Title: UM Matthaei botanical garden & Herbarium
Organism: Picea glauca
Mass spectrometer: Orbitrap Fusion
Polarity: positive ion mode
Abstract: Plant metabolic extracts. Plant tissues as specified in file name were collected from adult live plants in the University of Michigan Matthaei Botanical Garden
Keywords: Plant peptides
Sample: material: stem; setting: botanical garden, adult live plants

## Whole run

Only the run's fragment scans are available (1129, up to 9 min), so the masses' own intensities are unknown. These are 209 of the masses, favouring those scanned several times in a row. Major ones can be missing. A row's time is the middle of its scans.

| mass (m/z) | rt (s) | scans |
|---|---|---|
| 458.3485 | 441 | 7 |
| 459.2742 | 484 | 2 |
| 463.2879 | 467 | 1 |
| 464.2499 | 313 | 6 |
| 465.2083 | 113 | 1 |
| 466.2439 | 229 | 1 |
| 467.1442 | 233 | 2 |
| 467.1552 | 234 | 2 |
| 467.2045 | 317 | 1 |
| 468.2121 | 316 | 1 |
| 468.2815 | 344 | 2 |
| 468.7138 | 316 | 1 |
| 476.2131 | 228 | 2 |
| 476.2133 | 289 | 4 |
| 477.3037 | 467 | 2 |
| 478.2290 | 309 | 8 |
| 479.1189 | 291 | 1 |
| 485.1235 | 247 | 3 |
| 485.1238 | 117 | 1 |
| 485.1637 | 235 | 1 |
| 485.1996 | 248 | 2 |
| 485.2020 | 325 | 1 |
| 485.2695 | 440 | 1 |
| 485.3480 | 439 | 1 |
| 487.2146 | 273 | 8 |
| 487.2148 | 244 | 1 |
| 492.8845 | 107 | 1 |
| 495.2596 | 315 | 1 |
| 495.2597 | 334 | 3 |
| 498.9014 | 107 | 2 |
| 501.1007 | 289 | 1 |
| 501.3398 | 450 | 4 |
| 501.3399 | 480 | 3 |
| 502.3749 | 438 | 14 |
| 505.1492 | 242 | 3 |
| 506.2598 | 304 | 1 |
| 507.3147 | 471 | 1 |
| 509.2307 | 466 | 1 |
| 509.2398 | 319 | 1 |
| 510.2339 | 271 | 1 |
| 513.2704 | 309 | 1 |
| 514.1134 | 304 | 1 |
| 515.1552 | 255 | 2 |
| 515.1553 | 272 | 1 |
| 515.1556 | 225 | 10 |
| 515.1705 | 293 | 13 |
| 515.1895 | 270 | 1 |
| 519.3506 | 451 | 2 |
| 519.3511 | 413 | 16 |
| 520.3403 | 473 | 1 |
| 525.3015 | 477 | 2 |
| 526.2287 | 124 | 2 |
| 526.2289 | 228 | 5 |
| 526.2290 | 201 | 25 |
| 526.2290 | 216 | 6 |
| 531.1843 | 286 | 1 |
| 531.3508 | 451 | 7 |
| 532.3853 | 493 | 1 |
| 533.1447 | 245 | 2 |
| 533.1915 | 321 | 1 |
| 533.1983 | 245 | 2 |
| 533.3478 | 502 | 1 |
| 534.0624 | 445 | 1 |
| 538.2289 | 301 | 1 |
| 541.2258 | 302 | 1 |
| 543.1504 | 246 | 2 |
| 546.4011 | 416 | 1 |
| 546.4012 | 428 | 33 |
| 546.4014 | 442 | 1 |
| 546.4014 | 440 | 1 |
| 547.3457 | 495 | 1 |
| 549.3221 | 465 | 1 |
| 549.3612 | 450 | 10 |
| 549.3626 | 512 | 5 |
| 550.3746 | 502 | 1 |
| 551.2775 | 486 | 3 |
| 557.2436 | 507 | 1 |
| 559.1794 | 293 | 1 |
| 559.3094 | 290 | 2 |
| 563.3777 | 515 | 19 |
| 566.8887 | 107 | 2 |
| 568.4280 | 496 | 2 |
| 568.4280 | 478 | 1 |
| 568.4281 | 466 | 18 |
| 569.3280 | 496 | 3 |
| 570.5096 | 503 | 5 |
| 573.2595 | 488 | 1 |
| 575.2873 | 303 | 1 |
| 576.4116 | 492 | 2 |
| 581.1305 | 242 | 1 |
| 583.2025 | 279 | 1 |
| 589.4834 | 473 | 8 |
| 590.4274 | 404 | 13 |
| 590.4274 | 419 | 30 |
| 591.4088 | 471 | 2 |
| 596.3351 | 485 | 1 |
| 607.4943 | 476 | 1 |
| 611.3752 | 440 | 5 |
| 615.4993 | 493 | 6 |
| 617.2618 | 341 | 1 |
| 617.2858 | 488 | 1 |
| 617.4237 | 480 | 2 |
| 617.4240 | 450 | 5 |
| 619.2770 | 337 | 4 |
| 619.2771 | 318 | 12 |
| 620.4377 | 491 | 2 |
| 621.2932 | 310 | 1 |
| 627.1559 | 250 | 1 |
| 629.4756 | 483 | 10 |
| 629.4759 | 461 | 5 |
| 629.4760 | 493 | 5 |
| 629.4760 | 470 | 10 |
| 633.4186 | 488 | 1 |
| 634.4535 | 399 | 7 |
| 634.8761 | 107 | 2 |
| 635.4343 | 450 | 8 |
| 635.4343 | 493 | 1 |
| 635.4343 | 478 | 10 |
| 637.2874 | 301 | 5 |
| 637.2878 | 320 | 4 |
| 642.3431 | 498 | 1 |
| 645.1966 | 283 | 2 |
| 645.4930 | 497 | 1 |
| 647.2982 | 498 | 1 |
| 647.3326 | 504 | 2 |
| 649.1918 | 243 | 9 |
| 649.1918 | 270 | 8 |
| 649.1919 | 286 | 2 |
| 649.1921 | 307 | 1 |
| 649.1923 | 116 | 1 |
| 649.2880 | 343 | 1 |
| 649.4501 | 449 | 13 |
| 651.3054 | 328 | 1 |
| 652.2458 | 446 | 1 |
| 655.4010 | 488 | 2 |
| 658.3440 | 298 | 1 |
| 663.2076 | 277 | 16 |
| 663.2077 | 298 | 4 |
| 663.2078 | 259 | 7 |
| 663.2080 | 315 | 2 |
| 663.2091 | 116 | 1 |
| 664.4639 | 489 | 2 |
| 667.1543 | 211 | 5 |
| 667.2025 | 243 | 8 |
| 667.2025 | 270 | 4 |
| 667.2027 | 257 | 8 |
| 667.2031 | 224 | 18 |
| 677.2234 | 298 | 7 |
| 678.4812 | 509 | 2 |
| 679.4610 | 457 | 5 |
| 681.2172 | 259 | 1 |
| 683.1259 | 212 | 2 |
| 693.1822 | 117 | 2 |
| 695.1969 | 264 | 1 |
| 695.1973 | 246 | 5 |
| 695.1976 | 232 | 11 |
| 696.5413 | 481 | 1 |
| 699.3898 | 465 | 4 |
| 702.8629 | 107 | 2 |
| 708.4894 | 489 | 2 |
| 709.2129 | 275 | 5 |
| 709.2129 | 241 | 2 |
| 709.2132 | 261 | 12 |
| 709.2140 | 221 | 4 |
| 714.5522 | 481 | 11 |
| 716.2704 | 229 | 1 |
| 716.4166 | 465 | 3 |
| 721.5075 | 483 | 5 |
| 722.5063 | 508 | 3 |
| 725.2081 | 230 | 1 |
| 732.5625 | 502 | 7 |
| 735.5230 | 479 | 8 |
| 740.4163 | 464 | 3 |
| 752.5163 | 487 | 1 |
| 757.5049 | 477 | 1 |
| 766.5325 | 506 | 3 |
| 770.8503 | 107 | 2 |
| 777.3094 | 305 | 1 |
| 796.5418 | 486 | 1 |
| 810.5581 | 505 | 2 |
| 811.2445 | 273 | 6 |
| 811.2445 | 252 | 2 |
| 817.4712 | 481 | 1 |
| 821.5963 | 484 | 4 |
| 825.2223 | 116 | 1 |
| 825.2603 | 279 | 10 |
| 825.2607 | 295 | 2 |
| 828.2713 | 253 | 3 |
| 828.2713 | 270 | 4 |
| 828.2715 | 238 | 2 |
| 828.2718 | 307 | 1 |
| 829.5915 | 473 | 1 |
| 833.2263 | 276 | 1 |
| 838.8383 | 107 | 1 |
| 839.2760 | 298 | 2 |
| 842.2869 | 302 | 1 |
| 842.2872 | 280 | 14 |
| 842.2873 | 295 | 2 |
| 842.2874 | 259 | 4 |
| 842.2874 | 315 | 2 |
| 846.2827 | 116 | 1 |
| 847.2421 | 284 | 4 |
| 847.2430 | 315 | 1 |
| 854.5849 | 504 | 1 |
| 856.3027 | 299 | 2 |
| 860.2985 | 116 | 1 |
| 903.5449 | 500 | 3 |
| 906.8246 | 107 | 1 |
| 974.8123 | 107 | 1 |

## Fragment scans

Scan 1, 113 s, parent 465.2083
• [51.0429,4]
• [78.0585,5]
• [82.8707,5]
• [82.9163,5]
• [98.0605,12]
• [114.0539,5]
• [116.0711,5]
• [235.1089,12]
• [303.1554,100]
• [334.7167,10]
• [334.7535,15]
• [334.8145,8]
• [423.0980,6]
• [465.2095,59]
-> Tentatively COC1=C(NC(CCC(N)=O)COC2OC(CO)C(O)C(O)C2O)CC(O)(CO)CC1=O or a related isomer (C19H32N2O11, [M+H]+). This scan alone may not settle the call. Confidence 0.51.
Peak assignments:
- 98.0605: C5H8NO+
- 116.0711: C5H10NO2+
- 235.1089: C12H15N2O3+
- 303.1554: C13H23N2O6+
- 465.2095: C19H33N2O11+ precursor
Structure candidates for C19H32N2O11 [M+H]+, most likely first:
- COC1=C(NC(CCC(N)=O)COC2OC(CO)C(O)C(O)C2O)CC(O)(CO)CC1=O, p=24%
- COC1=C(NC(CCC(N)=O)COC2C(CO)OC(O)C(O)C2O)CC(O)(CO)CC1=O, p=12%
- something else, p=64%

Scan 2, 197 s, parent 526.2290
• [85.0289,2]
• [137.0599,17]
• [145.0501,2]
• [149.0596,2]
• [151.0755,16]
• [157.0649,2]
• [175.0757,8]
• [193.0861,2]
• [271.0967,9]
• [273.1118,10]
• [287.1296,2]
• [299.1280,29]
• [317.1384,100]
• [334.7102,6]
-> Tentatively 4,7'-Epoxy-3'-methoxy-4',5,9,9'-lignanetetrol 9'-glucoside, COc1cc(C2Oc3c(O)cc(CCCO)cc3C2COC2OC(CO)C(O)C(O)C2O)ccc1O or a related isomer (C25H32O11, [M+NH4]+). Confidence 0.52.
Peak assignments:
- 137.0599: C8H9O2+
- 151.0755: C9H11O2+
- 175.0757: C11H11O2+
- 271.0967: C16H15O4+
- 273.1118: C16H17O4+
- 299.1280: C18H19O4+
- 317.1384: C18H21O5+
Structure candidates for C25H32O11 [M+NH4]+, most likely first:
- 4,7'-Epoxy-3'-methoxy-4',5,9,9'-lignanetetrol 9'-glucoside, COc1cc(C2Oc3c(O)cc(CCCO)cc3C2COC2OC(CO)C(O)C(O)C2O)ccc1O, p=28%
- Massonianoside D, COc1cc(C2Oc3c(O)cc(CCCO)cc3C2CO)ccc1OC1OC(CO)C(O)C(O)C1O, p=4%
- something else, p=68%

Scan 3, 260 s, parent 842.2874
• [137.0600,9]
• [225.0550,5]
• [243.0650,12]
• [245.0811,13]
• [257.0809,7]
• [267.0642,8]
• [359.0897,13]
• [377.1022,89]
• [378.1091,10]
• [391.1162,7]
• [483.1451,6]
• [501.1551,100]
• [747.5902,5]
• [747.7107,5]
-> Tentatively COc1cc(C2Oc3c(O)cc(C=Cc4cc(O)cc(OC5OC(CO)C(O)C(O)C5O)c4)cc3C2c2cc(O)cc(OC3OC(CO)C(O)C(O)C3O)c2)ccc1O or a related isomer (C41H44O18, [M+NH4]+). Confidence 0.51. Class: 2-arylbenzofuran flavonoids.
Peak assignments:
- 137.0600: C8H9O2+
- 225.0550: C14H9O3+
- 243.0650: C14H11O4+
- 245.0811: C14H13O4+
- 257.0809: C15H13O4+
- 267.0642: C16H11O4+
- 377.1022: C22H17O6+
- 378.1091: C22H18O6+•
- 391.1162: C23H19O6+
- 483.1451: C29H23O7+
- 501.1551: C29H25O8+

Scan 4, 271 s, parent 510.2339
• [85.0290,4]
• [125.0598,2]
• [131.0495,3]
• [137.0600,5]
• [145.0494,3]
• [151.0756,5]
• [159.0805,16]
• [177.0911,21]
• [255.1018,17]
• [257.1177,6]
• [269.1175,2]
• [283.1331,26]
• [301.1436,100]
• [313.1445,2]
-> Tentatively COc1cc(C2Oc3c(OC)cc(CCCO)cc3C2COC2OC(CO)C(O)C2O)ccc1O or a related isomer (C25H32O10, [M+NH4]+). Confidence 0.52. Class: 2-arylbenzofuran flavonoids.
Peak assignments:
- 137.0600: C8H9O2+
- 151.0756: C9H11O2+
- 159.0805: C11H11O+
- 177.0911: C11H13O2+
- 255.1018: C16H15O3+
- 257.1177: C16H17O3+
- 283.1331: C18H19O3+
- 301.1436: C18H21O4+

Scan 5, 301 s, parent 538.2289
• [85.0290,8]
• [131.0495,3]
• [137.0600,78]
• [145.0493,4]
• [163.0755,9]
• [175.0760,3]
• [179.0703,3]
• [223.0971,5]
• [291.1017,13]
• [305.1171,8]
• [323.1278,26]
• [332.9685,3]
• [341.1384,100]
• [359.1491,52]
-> Tentatively Matairesinoside, COc1cc(CC2COC(=O)C2Cc2ccc(OC3OC(CO)C(O)C(O)C3O)c(OC)c2)ccc1O or a related isomer (C26H32O11, [M+NH4]+). Confidence 0.53. Class: Lignan glycosides.
Peak assignments:
- 85.0290: C4H5O2+
- 137.0600: C8H9O2+
- 145.0493: C6H9O4+
- 163.0755: C10H11O2+
- 223.0971: C12H15O4+
- 291.1017: C19H15O3+
- 341.1384: C20H21O5+
- 359.1491: C20H23O6+

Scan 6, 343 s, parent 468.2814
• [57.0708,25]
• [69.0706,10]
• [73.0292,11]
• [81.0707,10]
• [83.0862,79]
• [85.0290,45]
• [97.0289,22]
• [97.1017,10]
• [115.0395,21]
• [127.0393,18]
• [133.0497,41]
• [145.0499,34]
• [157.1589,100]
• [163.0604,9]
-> Tentatively CC(C)=CCCC(C)CCOC1OC(COC2OCC(O)C(O)C2O)C(O)C(O)C1O or a related isomer (C21H38O10, [M+NH4]+). Confidence 0.51.
Peak assignments:
- 57.0708: C4H9+
- 69.0706: C5H9+
- 73.0292: C3H5O2+
- 81.0707: C6H9+
- 83.0862: C6H11+
- 85.0290: C4H5O2+
- 97.0289: C5H5O2+
- 97.1017: C7H13+
- 115.0395: C5H7O3+
- 127.0393: C6H7O3+
- 133.0497: C5H9O4+
- 145.0499: C6H9O4+
- 157.1589: C10H21O+
- 163.0604: C6H11O5+
Structure candidates for C21H38O10 [M+NH4]+, most likely first:
- CC(C)=CCCC(C)CCOC1OC(COC2OCC(O)C(O)C2O)C(O)C(O)C1O, p=18%
- something else, p=82%

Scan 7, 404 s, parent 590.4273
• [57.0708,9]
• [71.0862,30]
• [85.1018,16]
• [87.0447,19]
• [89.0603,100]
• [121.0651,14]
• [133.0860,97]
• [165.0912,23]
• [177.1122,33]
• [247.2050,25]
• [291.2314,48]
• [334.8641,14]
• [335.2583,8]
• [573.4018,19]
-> Tentatively CCCCCCCCCc1ccc(OCCOCCOCCOCCOCCOCCOCCOCCO)cc1 or a related isomer (C31H56O9, [M+NH4]+). Confidence 0.53. Class: Phenol ethers.
Peak assignments:
- 57.0708: C4H9+
- 71.0862: C5H11+
- 85.1018: C6H13+
- 87.0447: C4H7O2+
- 121.0651: C8H9O+
- 165.0912: C10H13O2+
- 247.2050: C17H27O+
- 291.2314: C19H31O2+
- 573.4018: C31H57O9+ (loss of NH3)
Structure candidates for C31H56O9 [M+NH4]+, most likely first:
- CCCCCCCCCc1ccc(OCCOCCOCCOCCOCCOCCOCCOCCO)cc1, p=42%
- CCCCCCC(C)(C)c1ccc(OCCOCCOCCOCCOCCOCCOCCOCCO)cc1, p=7%
- CCC(C)CCC(CC)c1ccc(OCCOCCOCCOCCOCCOCCOCCOCCO)cc1, p=3%
- something else, p=48%

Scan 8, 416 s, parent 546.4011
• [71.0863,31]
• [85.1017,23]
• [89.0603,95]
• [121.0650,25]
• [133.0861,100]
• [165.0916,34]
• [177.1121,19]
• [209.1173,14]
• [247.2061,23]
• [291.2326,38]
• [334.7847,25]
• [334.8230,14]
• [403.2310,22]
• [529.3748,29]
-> Tentatively CCCCCCCCCc1ccc(OCCOCCOCCOCCOCCOCCOCCO)cc1 or a related isomer (C29H52O8, [M+NH4]+). Confidence 0.52. Class: Benzene and substituted derivatives.
Peak assignments:
- 71.0863: C5H11+
- 85.1017: C6H13+
- 121.0650: C8H9O+
- 165.0916: C10H13O2+
- 209.1173: C12H17O3+
- 247.2061: C17H27O+
- 291.2326: C19H31O2+
- 403.2310: C20H35O8+
- 529.3748: C29H53O8+ (loss of NH3)
Structure candidates for C29H52O8 [M+NH4]+, most likely first:
- CCCCCCCCCc1ccc(OCCOCCOCCOCCOCCOCCOCCO)cc1, p=21%
- CCCCCCC(C)(C)c1ccc(OCCOCCOCCOCCOCCOCCOCCO)cc1, p=18%
- something else, p=61%

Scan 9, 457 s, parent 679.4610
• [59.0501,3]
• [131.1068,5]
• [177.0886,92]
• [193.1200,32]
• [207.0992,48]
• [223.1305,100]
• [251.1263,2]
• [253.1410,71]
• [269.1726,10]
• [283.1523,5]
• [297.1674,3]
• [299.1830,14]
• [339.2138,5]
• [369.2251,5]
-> [M+Na]+ of C33H68O12, probably PPG (11), CC(O)COC(C)COC(C)COC(C)COC(C)COC(C)COC(C)COC(C)COC(C)COC(C)COC(C)CO. This ion alone may not settle the call. Confidence 0.74.
Peak assignments:
- 131.1068: C7H15O2+
- 269.1726: C13H26NaO4+
- 299.1830: C14H28NaO5+

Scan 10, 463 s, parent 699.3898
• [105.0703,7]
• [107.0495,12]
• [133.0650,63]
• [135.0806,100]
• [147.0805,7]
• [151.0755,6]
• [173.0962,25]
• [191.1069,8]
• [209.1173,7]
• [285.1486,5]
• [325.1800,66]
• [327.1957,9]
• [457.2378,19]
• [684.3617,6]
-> Tentatively CCCCOCC(O)COc1ccc(C(C)(C)c2ccc(OCC(O)COc3ccc(C(C)(C)c4ccc(OCC5CO5)cc4)cc3)cc2)cc1 or a related isomer (C43H54O8, [M+H]+). Confidence 0.52.
Peak assignments:
- 105.0703: C8H9+
- 107.0495: C7H7O+
- 133.0650: C9H9O+
- 135.0806: C9H11O+
- 147.0805: C10H11O+
- 151.0755: C9H11O2+
- 173.0962: C12H13O+
- 191.1069: C12H15O2+
- 209.1173: C12H17O3+
- 285.1486: C18H21O3+
- 325.1800: C21H25O3+
- 327.1957: C21H27O3+
- 457.2378: C30H33O4+
Structure candidates for C43H54O8 [M+H]+, most likely first:
- CCCCOCC(O)COc1ccc(C(C)(C)c2ccc(OCC(O)COc3ccc(C(C)(C)c4ccc(OCC5CO5)cc4)cc3)cc2)cc1, p=40%
- CC(C)COCC(O)COc1ccc(C(C)(C)c2ccc(OCC(O)COc3ccc(C(C)(C)c4ccc(OCC5CO5)cc4)cc3)cc2)cc1, p=12%
- something else, p=48%

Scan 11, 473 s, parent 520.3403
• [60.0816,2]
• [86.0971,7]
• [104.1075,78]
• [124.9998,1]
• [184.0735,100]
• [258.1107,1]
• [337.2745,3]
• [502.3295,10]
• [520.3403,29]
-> LPC 18:2, C26H50NO7P, [M+H]+; lysophosphatidylcholine by its class-specific fragments. The chain is known only by its carbons and double bonds.
Peak assignments:
- 86.0971: C5H12N+
- 104.1075: C5H14NO+
- 184.0735: C5H15NO4P+
- 502.3295: C26H49NO6P+ (loss of H2O)
- 520.3403: C26H51NO7P+ precursor

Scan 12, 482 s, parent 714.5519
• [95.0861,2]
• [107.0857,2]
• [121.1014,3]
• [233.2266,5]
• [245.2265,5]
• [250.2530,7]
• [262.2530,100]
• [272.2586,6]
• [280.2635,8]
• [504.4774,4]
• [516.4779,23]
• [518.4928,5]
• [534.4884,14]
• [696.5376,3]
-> Tentatively the lipid HexCer 34:2;O3 (C40H75NO9, [M+H]+). Confidence 0.63.
Peak assignments:
- 233.2266: C17H29+
- 245.2265: C18H29+
- 250.2530: C17H32N+
- 262.2530: C18H32N+
- 272.2586: C16H34NO2+
- 280.2635: C18H34NO+
- 504.4774: C33H62NO2+
- 516.4779: C34H62NO2+
- 518.4928: C34H64NO2+
- 534.4884: C34H64NO3+

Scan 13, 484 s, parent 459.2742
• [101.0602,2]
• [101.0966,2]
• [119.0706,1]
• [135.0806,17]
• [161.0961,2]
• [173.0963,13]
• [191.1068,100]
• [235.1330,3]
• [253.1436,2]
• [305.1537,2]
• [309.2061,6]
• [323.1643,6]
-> [M+H]+ of C27H38O6, probably CCCCOCCOCC(O)COc1ccc(C(C)(C)c2ccc(OCC3CO3)cc2)cc1. Confidence 0.71. Class: Benzene and substituted derivatives.
Peak assignments:
- 135.0806: C9H11O+
- 173.0963: C12H13O+
- 191.1068: C12H15O2+ (piece *C(C)(C)c1ccc(OCC2CO2)cc1)
- 309.2061: C18H29O4+ (piece *C(C)(C)c1ccc(OCC(O)COCCOCCCC)cc1)
Structure candidates for C27H38O6 [M+H]+, most likely first:
- CCCCOCCOCC(O)COc1ccc(C(C)(C)c2ccc(OCC3CO3)cc2)cc1, p=71%
- something else, p=29%

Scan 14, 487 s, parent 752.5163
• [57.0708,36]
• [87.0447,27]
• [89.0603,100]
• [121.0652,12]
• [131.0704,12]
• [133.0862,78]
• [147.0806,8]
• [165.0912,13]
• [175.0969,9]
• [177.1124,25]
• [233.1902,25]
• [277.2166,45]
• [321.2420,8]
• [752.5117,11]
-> [M+NH4]+ of C38H70O13, probably CC(C)(C)CC(C)(C)c1ccc(OCCOCCOCCOCCOCCOCCOCCOCCOCCOCCOCCOCCO)cc1. Confidence 0.74.
Peak assignments:
- 57.0708: C4H9+ (piece *C(C)(C)C)
- 87.0447: C4H7O2+
- 89.0603: C4H9O2+ (piece *CCOCCO)
- 121.0652: C8H9O+
- 131.0704: C6H11O3+
- 133.0862: C6H13O3+ (piece *CCOCCOCCO)
- 147.0806: C10H11O+
- 165.0912: C10H13O2+
- 175.0969: C8H15O4+
- 177.1124: C8H17O4+ (piece *CCOCCOCCOCCO)
- 233.1902: C16H25O+ (piece *CCOc1ccc(C(C)(C)CC(C)(C)C)cc1)
- 277.2166: C18H29O2+ (piece *CCOCCOc1ccc(C(C)(C)CC(C)(C)C)cc1)
- 321.2420: C20H33O3+ (piece *CCOCCOCCOc1ccc(C(C)(C)CC(C)(C)C)cc1)
- 752.5117: C38H74NO13+ precursor
Structure candidates for C38H70O13 [M+NH4]+, most likely first:
- CC(C)(C)CC(C)(C)c1ccc(OCCOCCOCCOCCOCCOCCOCCOCCOCCOCCOCCOCCO)cc1, p=74%
- CCCCCCCCc1ccc(OCCOCCOCCOCCOCCOCCOCCOCCOCCOCCOCCOCCO)cc1, p=4%
- something else, p=22%

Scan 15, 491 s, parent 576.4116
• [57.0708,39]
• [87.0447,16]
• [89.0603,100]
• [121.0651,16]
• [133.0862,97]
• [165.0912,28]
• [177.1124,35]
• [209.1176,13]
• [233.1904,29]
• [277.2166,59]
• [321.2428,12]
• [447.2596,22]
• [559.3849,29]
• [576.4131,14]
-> [M+NH4]+ of C30H54O9; best candidate, uncertain: Anapoe-X-114, CC(C)(C)CC(C)(C)c1ccc(OCCOCCOCCOCCOCCOCCOCCOCCO)cc1. Confidence 0.54.
Peak assignments:
- 57.0708: C4H9+
- 87.0447: C4H7O2+
- 89.0603: C4H9O2+
- 121.0651: C8H9O+
- 133.0862: C6H13O3+
- 165.0912: C10H13O2+
- 177.1124: C8H17O4+
- 209.1176: C12H17O3+
- 233.1904: C16H25O+
- 277.2166: C18H29O2+
- 447.2596: C22H39O9+
- 559.3849: C30H55O9+ (loss of NH3)
- 576.4131: C30H58NO9+ precursor
Structure candidates for C30H54O9 [M+NH4]+, most likely first:
- Anapoe-X-114, CC(C)(C)CC(C)(C)c1ccc(OCCOCCOCCOCCOCCOCCOCCOCCO)cc1, p=54%
- CCCCCCCCc1ccc(OCCOCCOCCOCCOCCOCCOCCOCCO)cc1, p=11%
- something else, p=35%

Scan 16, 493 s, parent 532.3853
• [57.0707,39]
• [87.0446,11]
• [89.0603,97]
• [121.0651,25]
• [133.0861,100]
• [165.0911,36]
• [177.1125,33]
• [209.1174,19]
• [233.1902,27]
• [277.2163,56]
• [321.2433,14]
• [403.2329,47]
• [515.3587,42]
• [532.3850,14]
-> [M+NH4]+ of C28H50O8, probably CC(C)(C)CC(C)(C)c1ccc(OCCOCCOCCOCCOCCOCCOCCO)cc1. Confidence 0.79.
Peak assignments:
- 57.0707: C4H9+ (piece *C(C)(C)C)
- 87.0446: C4H7O2+
- 121.0651: C8H9O+
- 165.0911: C10H13O2+
- 209.1174: C12H17O3+
- 233.1902: C16H25O+ (piece *CCOc1ccc(C(C)(C)CC(C)(C)C)cc1)
- 277.2163: C18H29O2+ (piece *CCOCCOc1ccc(C(C)(C)CC(C)(C)C)cc1)
- 403.2329: C20H35O8+ (piece *c1ccc(OCCOCCOCCOCCOCCOCCOCCO)cc1)
- 515.3587: C28H51O8+ (loss of NH3)
- 532.3850: C28H54NO8+ precursor
Structure candidates for C28H50O8 [M+NH4]+, most likely first:
- CC(C)(C)CC(C)(C)c1ccc(OCCOCCOCCOCCOCCOCCOCCO)cc1, p=79%
- something else, p=21%

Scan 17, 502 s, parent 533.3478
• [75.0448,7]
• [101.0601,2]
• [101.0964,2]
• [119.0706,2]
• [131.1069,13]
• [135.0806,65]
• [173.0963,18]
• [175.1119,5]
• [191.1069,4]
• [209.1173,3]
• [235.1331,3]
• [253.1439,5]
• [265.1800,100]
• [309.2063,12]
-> [M+H]+ of C31H48O7, probably CCCCOCCOCC(O)COc1ccc(C(C)(C)c2ccc(OCC(O)COCCCC)cc2)cc1. Confidence 0.74. Class: Benzene and substituted derivatives.
Peak assignments:
- 75.0448: C3H7O2+
- 131.1069: C7H15O2+
- 135.0806: C9H11O+
- 173.0963: C12H13O+
- 175.1119: C12H15O+
- 253.1439: C14H21O4+
- 265.1800: C16H25O3+ (piece *C(C)(C)c1ccc(OCC(O)COCCCC)cc1)
- 309.2063: C18H29O4+ (piece *C(C)(C)c1ccc(OCC(O)COCCOCCCC)cc1)
Structure candidates for C31H48O7 [M+H]+, most likely first:
- CCCCOCCOCC(O)COc1ccc(C(C)(C)c2ccc(OCC(O)COCCCC)cc2)cc1, p=74%
- something else, p=26%

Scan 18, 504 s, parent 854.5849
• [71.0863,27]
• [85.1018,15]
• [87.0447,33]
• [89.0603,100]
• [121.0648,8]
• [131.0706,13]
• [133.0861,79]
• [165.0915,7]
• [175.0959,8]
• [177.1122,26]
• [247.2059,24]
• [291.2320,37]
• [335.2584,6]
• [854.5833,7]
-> Tentatively CCCCCCCCCc1ccc(OCCOCCOCCOCCOCCOCCOCCOCCOCCOCCOCCOCCOCCOCCO)cc1 or a related isomer (C43H80O15, [M+NH4]+). Confidence 0.52. Class: Phenol ethers.
Peak assignments:
- 71.0863: C5H11+
- 85.1018: C6H13+
- 87.0447: C4H7O2+
- 89.0603: C4H9O2+
- 121.0648: C8H9O+
- 131.0706: C6H11O3+
- 133.0861: C6H13O3+
- 165.0915: C10H13O2+
- 175.0959: C8H15O4+
- 177.1122: C8H17O4+
- 247.2059: C17H27O+
- 291.2320: C19H31O2+
- 335.2584: C21H35O3+
- 854.5833: C43H84NO15+ precursor
Structure candidates for C43H80O15 [M+NH4]+, most likely first:
- CCCCCCCCCc1ccc(OCCOCCOCCOCCOCCOCCOCCOCCOCCOCCOCCOCCOCCOCCO)cc1, p=33%
- CCC(C)CCC(CC)c1ccc(OCCOCCOCCOCCOCCOCCOCCOCCOCCOCCOCCOCCOCCOCCO)cc1, p=6%
- CCCCCCC(C)(C)c1ccc(OCCOCCOCCOCCOCCOCCOCCOCCOCCOCCOCCOCCOCCOCCO)cc1, p=4%
- something else, p=57%

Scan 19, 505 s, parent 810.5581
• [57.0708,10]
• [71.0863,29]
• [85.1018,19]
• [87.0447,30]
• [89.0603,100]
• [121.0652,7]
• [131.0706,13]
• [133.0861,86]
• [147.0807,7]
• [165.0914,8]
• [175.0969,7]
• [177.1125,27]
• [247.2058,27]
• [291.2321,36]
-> Tentatively CCCCCCCCCc1ccc(OCCOCCOCCOCCOCCOCCOCCOCCOCCOCCOCCOCCOCCO)cc1 or a related isomer (C41H76O14, [M+NH4]+). Confidence 0.52.
Peak assignments:
- 57.0708: C4H9+
- 71.0863: C5H11+
- 85.1018: C6H13+
- 87.0447: C4H7O2+
- 89.0603: C4H9O2+
- 121.0652: C8H9O+
- 131.0706: C6H11O3+
- 133.0861: C6H13O3+
- 147.0807: C10H11O+
- 165.0914: C10H13O2+
- 175.0969: C8H15O4+
- 177.1125: C8H17O4+
- 247.2058: C17H27O+
- 291.2321: C19H31O2+
Structure candidates for C41H76O14 [M+NH4]+, most likely first:
- CCCCCCCCCc1ccc(OCCOCCOCCOCCOCCOCCOCCOCCOCCOCCOCCOCCOCCO)cc1, p=23%
- CCCCCCC(C)(C)c1ccc(OCCOCCOCCOCCOCCOCCOCCOCCOCCOCCOCCOCCOCCO)cc1, p=5%
- CCC(C)CCC(CC)c1ccc(OCCOCCOCCOCCOCCOCCOCCOCCOCCOCCOCCOCCOCCO)cc1, p=5%
- CCCCCC(C)(CC)c1ccc(OCCOCCOCCOCCOCCOCCOCCOCCOCCOCCOCCOCCOCCO)cc1, p=3%
- something else, p=64%

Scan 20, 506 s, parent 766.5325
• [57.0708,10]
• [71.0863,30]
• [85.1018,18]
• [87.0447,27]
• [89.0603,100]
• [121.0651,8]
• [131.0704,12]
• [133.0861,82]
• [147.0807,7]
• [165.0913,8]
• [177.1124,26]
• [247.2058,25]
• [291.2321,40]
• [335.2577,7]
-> Tentatively CCCCCCCCCc1ccc(OCCOCCOCCOCCOCCOCCOCCOCCOCCOCCOCCOCCO)cc1 or a related isomer (C39H72O13, [M+NH4]+). Confidence 0.52.
Peak assignments:
- 57.0708: C4H9+
- 71.0863: C5H11+
- 85.1018: C6H13+
- 87.0447: C4H7O2+
- 89.0603: C4H9O2+
- 121.0651: C8H9O+
- 131.0704: C6H11O3+
- 133.0861: C6H13O3+
- 147.0807: C10H11O+
- 165.0913: C10H13O2+
- 177.1124: C8H17O4+
- 247.2058: C17H27O+
- 291.2321: C19H31O2+
- 335.2577: C21H35O3+
Structure candidates for C39H72O13 [M+NH4]+, most likely first:
- CCCCCCCCCc1ccc(OCCOCCOCCOCCOCCOCCOCCOCCOCCOCCOCCOCCO)cc1, p=33%
- CCCCCCC(C)(C)c1ccc(OCCOCCOCCOCCOCCOCCOCCOCCOCCOCCOCCOCCO)cc1, p=4%
- something else, p=63%

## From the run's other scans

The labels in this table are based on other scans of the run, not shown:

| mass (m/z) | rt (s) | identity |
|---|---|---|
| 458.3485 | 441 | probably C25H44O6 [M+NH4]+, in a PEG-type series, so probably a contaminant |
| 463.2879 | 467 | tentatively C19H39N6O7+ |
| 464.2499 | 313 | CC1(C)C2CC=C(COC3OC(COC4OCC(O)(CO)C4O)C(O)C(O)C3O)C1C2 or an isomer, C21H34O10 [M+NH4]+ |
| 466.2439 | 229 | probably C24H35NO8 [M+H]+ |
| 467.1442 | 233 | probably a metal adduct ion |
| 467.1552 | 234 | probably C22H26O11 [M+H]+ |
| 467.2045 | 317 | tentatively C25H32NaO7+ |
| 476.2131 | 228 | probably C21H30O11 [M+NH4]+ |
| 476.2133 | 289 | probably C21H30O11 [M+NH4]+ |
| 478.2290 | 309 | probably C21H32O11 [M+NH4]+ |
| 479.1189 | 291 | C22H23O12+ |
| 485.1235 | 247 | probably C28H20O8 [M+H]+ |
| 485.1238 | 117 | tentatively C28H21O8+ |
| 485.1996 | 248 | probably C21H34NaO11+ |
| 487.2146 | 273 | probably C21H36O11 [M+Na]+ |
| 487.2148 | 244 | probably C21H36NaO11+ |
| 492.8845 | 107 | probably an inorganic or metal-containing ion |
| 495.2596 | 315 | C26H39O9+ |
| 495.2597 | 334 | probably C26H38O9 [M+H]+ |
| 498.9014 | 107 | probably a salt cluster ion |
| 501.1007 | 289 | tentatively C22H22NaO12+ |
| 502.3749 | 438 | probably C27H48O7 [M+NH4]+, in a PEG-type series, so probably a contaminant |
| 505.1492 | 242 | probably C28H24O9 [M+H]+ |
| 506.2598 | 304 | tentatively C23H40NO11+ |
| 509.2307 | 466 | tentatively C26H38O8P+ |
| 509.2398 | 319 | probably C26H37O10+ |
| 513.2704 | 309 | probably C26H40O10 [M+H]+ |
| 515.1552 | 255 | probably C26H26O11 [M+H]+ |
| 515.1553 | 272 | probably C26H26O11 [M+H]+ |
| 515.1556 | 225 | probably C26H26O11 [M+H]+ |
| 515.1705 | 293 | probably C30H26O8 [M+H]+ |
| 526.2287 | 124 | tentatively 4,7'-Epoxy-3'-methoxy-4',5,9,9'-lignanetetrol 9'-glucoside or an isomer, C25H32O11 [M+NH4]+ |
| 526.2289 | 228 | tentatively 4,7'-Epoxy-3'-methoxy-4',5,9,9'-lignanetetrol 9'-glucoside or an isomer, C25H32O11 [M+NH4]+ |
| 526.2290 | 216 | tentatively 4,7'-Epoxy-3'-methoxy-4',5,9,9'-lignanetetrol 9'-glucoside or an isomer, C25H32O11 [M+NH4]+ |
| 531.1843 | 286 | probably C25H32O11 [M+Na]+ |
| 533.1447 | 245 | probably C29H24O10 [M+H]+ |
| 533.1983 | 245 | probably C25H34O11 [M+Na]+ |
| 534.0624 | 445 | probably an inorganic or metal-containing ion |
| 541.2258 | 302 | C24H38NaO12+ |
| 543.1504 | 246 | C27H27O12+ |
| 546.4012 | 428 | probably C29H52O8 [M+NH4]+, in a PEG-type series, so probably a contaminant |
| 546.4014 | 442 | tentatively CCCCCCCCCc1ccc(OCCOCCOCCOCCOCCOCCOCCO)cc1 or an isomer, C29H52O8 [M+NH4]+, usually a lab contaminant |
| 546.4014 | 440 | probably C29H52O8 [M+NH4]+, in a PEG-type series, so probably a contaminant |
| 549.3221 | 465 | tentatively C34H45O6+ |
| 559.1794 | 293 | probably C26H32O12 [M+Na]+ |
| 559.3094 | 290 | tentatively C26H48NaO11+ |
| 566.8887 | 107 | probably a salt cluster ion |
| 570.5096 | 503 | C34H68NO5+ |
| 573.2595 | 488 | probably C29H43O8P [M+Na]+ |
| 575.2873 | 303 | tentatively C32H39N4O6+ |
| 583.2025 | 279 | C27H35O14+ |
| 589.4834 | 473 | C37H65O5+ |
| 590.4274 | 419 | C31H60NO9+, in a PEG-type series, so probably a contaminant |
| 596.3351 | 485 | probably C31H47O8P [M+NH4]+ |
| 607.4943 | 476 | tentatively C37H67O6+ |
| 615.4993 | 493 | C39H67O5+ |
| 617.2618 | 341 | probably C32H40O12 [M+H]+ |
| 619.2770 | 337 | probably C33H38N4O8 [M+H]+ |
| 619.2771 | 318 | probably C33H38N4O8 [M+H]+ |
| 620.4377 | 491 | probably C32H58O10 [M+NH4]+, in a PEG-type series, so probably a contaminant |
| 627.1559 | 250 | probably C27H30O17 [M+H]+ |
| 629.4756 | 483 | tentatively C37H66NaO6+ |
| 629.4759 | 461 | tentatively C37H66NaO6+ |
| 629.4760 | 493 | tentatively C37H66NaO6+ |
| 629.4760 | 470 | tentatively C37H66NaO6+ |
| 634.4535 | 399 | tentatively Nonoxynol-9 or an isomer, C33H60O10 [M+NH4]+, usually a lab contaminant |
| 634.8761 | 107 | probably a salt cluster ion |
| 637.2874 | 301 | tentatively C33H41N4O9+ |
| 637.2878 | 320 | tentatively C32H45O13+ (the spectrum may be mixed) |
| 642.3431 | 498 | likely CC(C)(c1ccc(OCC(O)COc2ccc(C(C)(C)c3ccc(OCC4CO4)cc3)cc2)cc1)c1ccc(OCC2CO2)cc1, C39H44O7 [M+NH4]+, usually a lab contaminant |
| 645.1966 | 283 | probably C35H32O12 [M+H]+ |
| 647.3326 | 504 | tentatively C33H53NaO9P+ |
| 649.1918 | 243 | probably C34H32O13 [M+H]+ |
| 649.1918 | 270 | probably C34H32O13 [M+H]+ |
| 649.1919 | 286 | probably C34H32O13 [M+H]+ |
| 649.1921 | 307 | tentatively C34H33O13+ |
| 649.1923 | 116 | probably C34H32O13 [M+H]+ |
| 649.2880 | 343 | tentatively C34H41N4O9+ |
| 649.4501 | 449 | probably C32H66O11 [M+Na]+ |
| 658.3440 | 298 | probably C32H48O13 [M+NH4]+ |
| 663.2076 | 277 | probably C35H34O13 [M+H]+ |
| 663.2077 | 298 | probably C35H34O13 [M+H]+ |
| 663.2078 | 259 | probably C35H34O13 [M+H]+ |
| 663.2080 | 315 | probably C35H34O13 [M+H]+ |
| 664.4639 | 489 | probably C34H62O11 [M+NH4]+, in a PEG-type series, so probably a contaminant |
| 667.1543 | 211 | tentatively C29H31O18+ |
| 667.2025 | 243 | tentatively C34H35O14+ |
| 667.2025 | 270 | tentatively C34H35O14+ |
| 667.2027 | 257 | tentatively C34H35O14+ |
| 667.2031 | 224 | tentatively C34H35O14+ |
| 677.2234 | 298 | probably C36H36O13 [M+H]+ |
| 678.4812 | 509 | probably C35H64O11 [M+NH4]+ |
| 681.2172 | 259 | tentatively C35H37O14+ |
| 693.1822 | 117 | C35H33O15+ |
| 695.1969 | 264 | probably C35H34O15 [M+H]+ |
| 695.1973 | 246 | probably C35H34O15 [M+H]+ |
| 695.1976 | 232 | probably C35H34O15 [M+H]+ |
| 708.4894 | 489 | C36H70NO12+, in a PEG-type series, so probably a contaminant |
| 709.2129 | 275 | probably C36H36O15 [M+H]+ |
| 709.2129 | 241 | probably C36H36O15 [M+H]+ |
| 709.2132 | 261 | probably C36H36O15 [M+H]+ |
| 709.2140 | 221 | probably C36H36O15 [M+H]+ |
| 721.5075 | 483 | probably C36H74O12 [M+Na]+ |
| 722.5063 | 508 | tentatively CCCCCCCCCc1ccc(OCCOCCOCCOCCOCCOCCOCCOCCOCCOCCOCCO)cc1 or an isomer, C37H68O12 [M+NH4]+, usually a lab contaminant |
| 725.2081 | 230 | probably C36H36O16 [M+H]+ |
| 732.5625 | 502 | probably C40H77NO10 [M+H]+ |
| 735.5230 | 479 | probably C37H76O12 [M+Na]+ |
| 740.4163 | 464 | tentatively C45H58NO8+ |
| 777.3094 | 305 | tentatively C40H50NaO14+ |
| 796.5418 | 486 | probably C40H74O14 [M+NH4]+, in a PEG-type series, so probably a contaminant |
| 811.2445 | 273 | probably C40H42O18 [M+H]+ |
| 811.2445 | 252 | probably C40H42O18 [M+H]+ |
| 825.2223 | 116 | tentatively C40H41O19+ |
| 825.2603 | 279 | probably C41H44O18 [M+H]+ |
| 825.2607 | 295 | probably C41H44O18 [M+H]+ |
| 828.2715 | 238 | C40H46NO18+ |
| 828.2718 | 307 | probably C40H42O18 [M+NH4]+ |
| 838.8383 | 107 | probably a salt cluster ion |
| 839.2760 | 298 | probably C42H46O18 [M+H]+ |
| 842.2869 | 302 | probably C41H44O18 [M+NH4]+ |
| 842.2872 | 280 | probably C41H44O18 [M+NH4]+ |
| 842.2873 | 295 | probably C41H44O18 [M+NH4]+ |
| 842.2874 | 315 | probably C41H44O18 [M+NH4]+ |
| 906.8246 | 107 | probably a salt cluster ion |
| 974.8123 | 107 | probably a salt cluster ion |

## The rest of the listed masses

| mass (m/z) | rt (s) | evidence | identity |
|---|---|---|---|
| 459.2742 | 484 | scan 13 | likely CCCCOCCOCC(O)COc1ccc(C(C)(C)c2ccc(OCC3CO3)cc2)cc1, C27H38O6 [M+H]+, usually a lab contaminant |
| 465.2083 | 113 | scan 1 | tentatively COC1=C(NC(CCC(N)=O)COC2OC(CO)C(O)C(O)C2O)CC(O)(CO)CC1=O or an isomer, C19H32N2O11 [M+H]+ |
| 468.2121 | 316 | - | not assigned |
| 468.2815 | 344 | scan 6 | tentatively CC(C)=CCCC(C)CCOC1OC(COC2OCC(O)C(O)C2O)C(O)C(O)C1O or an isomer, C21H38O10 [M+NH4]+ |
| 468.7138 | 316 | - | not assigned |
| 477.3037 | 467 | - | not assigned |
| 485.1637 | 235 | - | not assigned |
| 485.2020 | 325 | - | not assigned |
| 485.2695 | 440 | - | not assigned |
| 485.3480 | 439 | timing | probably [M+H]+ of the molecule that gives 502.3749 (C27H48O7), in a PEG-type series, so probably a contaminant |
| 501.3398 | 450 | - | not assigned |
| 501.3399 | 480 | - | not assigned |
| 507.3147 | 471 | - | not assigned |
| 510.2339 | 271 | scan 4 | tentatively COc1cc(C2Oc3c(OC)cc(CCCO)cc3C2COC2OC(CO)C(O)C2O)ccc1O or an isomer, C25H32O10 [M+NH4]+ |
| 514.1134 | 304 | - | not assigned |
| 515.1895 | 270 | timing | probably [M+Na]+ of the molecule that gives 510.2339 (C25H32O10) |
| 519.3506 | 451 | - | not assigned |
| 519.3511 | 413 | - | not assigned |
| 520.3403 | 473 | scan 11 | LPC 18:2, C26H50NO7P [M+H]+ |
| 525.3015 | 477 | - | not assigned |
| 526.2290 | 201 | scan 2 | tentatively 4,7'-Epoxy-3'-methoxy-4',5,9,9'-lignanetetrol 9'-glucoside or an isomer, C25H32O11 [M+NH4]+ |
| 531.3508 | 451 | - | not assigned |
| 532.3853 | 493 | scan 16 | likely CC(C)(C)CC(C)(C)c1ccc(OCCOCCOCCOCCOCCOCCOCCO)cc1, C28H50O8 [M+NH4]+, usually a lab contaminant |
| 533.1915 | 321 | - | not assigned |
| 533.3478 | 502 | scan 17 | likely CCCCOCCOCC(O)COc1ccc(C(C)(C)c2ccc(OCC(O)COCCCC)cc2)cc1, C31H48O7 [M+H]+, usually a lab contaminant |
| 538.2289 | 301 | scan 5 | tentatively Matairesinoside or an isomer, C26H32O11 [M+NH4]+ |
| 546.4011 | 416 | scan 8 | tentatively CCCCCCCCCc1ccc(OCCOCCOCCOCCOCCOCCOCCO)cc1 or an isomer, C29H52O8 [M+NH4]+, usually a lab contaminant |
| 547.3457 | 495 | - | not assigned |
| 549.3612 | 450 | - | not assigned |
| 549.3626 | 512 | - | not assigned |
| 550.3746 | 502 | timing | probably [M+NH4]+ of the molecule that gives 533.3478 (C31H48O7), usually a lab contaminant |
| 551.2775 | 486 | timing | probably [M+H]+ of the molecule that gives 573.2595 (C29H43O8P) |
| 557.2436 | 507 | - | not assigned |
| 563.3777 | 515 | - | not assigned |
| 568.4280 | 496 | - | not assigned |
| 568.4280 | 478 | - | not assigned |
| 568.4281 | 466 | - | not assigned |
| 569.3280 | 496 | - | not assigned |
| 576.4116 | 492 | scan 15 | tentatively Anapoe-X-114, C30H54O9 [M+NH4]+, usually a lab contaminant |
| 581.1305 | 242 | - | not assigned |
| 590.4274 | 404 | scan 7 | tentatively CCCCCCCCCc1ccc(OCCOCCOCCOCCOCCOCCOCCOCCO)cc1 or an isomer, C31H56O9 [M+NH4]+, usually a lab contaminant |
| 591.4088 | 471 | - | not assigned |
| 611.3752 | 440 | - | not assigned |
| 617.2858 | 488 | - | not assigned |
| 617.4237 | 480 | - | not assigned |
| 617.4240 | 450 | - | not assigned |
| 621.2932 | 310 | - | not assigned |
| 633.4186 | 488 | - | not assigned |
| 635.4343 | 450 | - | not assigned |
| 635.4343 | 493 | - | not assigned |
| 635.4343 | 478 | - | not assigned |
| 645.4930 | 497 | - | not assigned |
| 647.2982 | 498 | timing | probably [M+Na]+ of the molecule that gives 642.3431 (C39H44O7), usually a lab contaminant |
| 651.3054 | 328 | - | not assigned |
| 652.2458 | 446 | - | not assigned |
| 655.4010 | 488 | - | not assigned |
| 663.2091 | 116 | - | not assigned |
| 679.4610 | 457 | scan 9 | likely PPG (11), C33H68O12 [M+Na]+, usually a lab contaminant |
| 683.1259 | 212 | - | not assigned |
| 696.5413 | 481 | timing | probably [M+H-H2O]+ of the molecule that gives 714.5522 (tentatively HexCer 34:2;O3) |
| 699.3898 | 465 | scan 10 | tentatively CCCCOCC(O)COc1ccc(C(C)(C)c2ccc(OCC(O)COc3ccc(C(C)(C)c4ccc(OCC5CO5)cc4)cc3)cc2)cc1 or an isomer, C43H54O8 [M+H]+ |
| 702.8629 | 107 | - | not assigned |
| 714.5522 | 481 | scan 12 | tentatively HexCer 34:2;O3, C40H75NO9 [M+H]+ |
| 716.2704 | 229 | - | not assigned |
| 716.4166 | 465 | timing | probably [M+NH4]+ of the molecule that gives 699.3898 (C43H54O8) |
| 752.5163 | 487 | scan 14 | likely CC(C)(C)CC(C)(C)c1ccc(OCCOCCOCCOCCOCCOCCOCCOCCOCCOCCOCCOCCO)cc1, C38H70O13 [M+NH4]+, usually a lab contaminant |
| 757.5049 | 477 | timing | probably [M+2Na-H]+ of the molecule that gives 735.5230 (C37H76O12) |
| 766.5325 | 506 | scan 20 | tentatively CCCCCCCCCc1ccc(OCCOCCOCCOCCOCCOCCOCCOCCOCCOCCOCCOCCO)cc1 or an isomer, C39H72O13 [M+NH4]+, usually a lab contaminant |
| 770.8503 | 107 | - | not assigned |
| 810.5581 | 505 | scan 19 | tentatively CCCCCCCCCc1ccc(OCCOCCOCCOCCOCCOCCOCCOCCOCCOCCOCCOCCOCCO)cc1 or an isomer, C41H76O14 [M+NH4]+, usually a lab contaminant |
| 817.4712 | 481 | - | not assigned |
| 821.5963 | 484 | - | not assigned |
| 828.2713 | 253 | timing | probably [M+NH4]+ of the molecule that gives 811.2445 (C40H42O18) |
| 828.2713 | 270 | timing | probably [M+NH4]+ of the molecule that gives 811.2445 (C40H42O18) |
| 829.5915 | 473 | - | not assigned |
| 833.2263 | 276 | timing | probably [M+Na]+ of the molecule that gives 811.2445 (C40H42O18) |
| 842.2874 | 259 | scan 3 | tentatively COc1cc(C2Oc3c(O)cc(C=Cc4cc(O)cc(OC5OC(CO)C(O)C(O)C5O)c4)cc3C2c2cc(O)cc(OC3OC(CO)C(O)C(O)C3O)c2)ccc1O or an isomer, C41H44O18 [M+NH4]+ |
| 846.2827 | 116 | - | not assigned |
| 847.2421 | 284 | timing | probably [M+Na]+ of the molecule that gives 842.2872 (C41H44O18) |
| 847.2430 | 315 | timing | probably [M+Na]+ of the molecule that gives 842.2874 (C41H44O18) |
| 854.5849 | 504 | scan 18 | tentatively CCCCCCCCCc1ccc(OCCOCCOCCOCCOCCOCCOCCOCCOCCOCCOCCOCCOCCOCCO)cc1 or an isomer, C43H80O15 [M+NH4]+, usually a lab contaminant |
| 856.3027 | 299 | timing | probably [M+NH4]+ of the molecule that gives 839.2760 (C42H46O18) |
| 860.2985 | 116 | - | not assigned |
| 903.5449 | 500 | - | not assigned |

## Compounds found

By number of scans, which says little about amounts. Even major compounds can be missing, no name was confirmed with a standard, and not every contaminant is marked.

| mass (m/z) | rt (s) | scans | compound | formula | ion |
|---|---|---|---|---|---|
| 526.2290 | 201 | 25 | tentatively 4,7'-Epoxy-3'-methoxy-4',5,9,9'-lignanetetrol 9'-glucoside or an isomer | C25H32O11 | [M+NH4]+ |
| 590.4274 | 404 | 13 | tentatively CCCCCCCCCc1ccc(OCCOCCOCCOCCOCCOCCOCCOCCO)cc1 or an isomer, usually a lab contaminant | C31H56O9 | [M+NH4]+ |
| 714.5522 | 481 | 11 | tentatively HexCer 34:2;O3 | C40H75NO9 | [M+H]+ |
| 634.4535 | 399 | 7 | tentatively Nonoxynol-9 or an isomer, usually a lab contaminant | C33H60O10 | [M+NH4]+ |
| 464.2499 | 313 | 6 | CC1(C)C2CC=C(COC3OC(COC4OCC(O)(CO)C4O)C(O)C(O)C3O)C1C2 or an isomer | C21H34O10 | [M+NH4]+ |
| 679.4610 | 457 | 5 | likely PPG (11), usually a lab contaminant | C33H68O12 | [M+Na]+ |
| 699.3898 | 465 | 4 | tentatively CCCCOCC(O)COc1ccc(C(C)(C)c2ccc(OCC(O)COc3ccc(C(C)(C)c4ccc(OCC5CO5)cc4)cc3)cc2)cc1 or an isomer | C43H54O8 | [M+H]+ |
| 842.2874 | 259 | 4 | tentatively COc1cc(C2Oc3c(O)cc(C=Cc4cc(O)cc(OC5OC(CO)C(O)C(O)C5O)c4)cc3C2c2cc(O)cc(OC3OC(CO)C(O)C(O)C3O)c2)ccc1O or an isomer | C41H44O18 | [M+NH4]+ |
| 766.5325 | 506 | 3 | tentatively CCCCCCCCCc1ccc(OCCOCCOCCOCCOCCOCCOCCOCCOCCOCCOCCOCCO)cc1 or an isomer, usually a lab contaminant | C39H72O13 | [M+NH4]+ |
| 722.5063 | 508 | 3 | tentatively CCCCCCCCCc1ccc(OCCOCCOCCOCCOCCOCCOCCOCCOCCOCCOCCO)cc1 or an isomer, usually a lab contaminant | C37H68O12 | [M+NH4]+ |
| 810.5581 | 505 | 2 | tentatively CCCCCCCCCc1ccc(OCCOCCOCCOCCOCCOCCOCCOCCOCCOCCOCCOCCOCCO)cc1 or an isomer, usually a lab contaminant | C41H76O14 | [M+NH4]+ |
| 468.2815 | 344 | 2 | tentatively CC(C)=CCCC(C)CCOC1OC(COC2OCC(O)C(O)C2O)C(O)C(O)C1O or an isomer | C21H38O10 | [M+NH4]+ |
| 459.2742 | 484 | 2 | likely CCCCOCCOCC(O)COc1ccc(C(C)(C)c2ccc(OCC3CO3)cc2)cc1, usually a lab contaminant | C27H38O6 | [M+H]+ |
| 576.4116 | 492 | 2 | tentatively Anapoe-X-114, usually a lab contaminant | C30H54O9 | [M+NH4]+ |
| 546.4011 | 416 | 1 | tentatively CCCCCCCCCc1ccc(OCCOCCOCCOCCOCCOCCOCCO)cc1 or an isomer, usually a lab contaminant | C29H52O8 | [M+NH4]+ |
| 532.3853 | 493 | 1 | likely CC(C)(C)CC(C)(C)c1ccc(OCCOCCOCCOCCOCCOCCOCCO)cc1, usually a lab contaminant | C28H50O8 | [M+NH4]+ |
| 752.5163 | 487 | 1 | likely CC(C)(C)CC(C)(C)c1ccc(OCCOCCOCCOCCOCCOCCOCCOCCOCCOCCOCCOCCO)cc1, usually a lab contaminant | C38H70O13 | [M+NH4]+ |
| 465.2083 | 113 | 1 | tentatively COC1=C(NC(CCC(N)=O)COC2OC(CO)C(O)C(O)C2O)CC(O)(CO)CC1=O or an isomer | C19H32N2O11 | [M+H]+ |
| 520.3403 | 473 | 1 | LPC 18:2 | C26H50NO7P | [M+H]+ |
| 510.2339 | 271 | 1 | tentatively COc1cc(C2Oc3c(OC)cc(CCCO)cc3C2COC2OC(CO)C(O)C2O)ccc1O or an isomer | C25H32O10 | [M+NH4]+ |
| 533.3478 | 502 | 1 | likely CCCCOCCOCC(O)COc1ccc(C(C)(C)c2ccc(OCC(O)COCCCC)cc2)cc1, usually a lab contaminant | C31H48O7 | [M+H]+ |
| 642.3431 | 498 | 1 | likely CC(C)(c1ccc(OCC(O)COc2ccc(C(C)(C)c3ccc(OCC4CO4)cc3)cc2)cc1)c1ccc(OCC2CO2)cc1, usually a lab contaminant | C39H44O7 | [M+NH4]+ |
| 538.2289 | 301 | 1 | tentatively Matairesinoside or an isomer | C26H32O11 | [M+NH4]+ |
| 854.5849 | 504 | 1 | tentatively CCCCCCCCCc1ccc(OCCOCCOCCOCCOCCOCCOCCOCCOCCOCCOCCOCCOCCOCCO)cc1 or an isomer, usually a lab contaminant | C43H80O15 | [M+NH4]+ |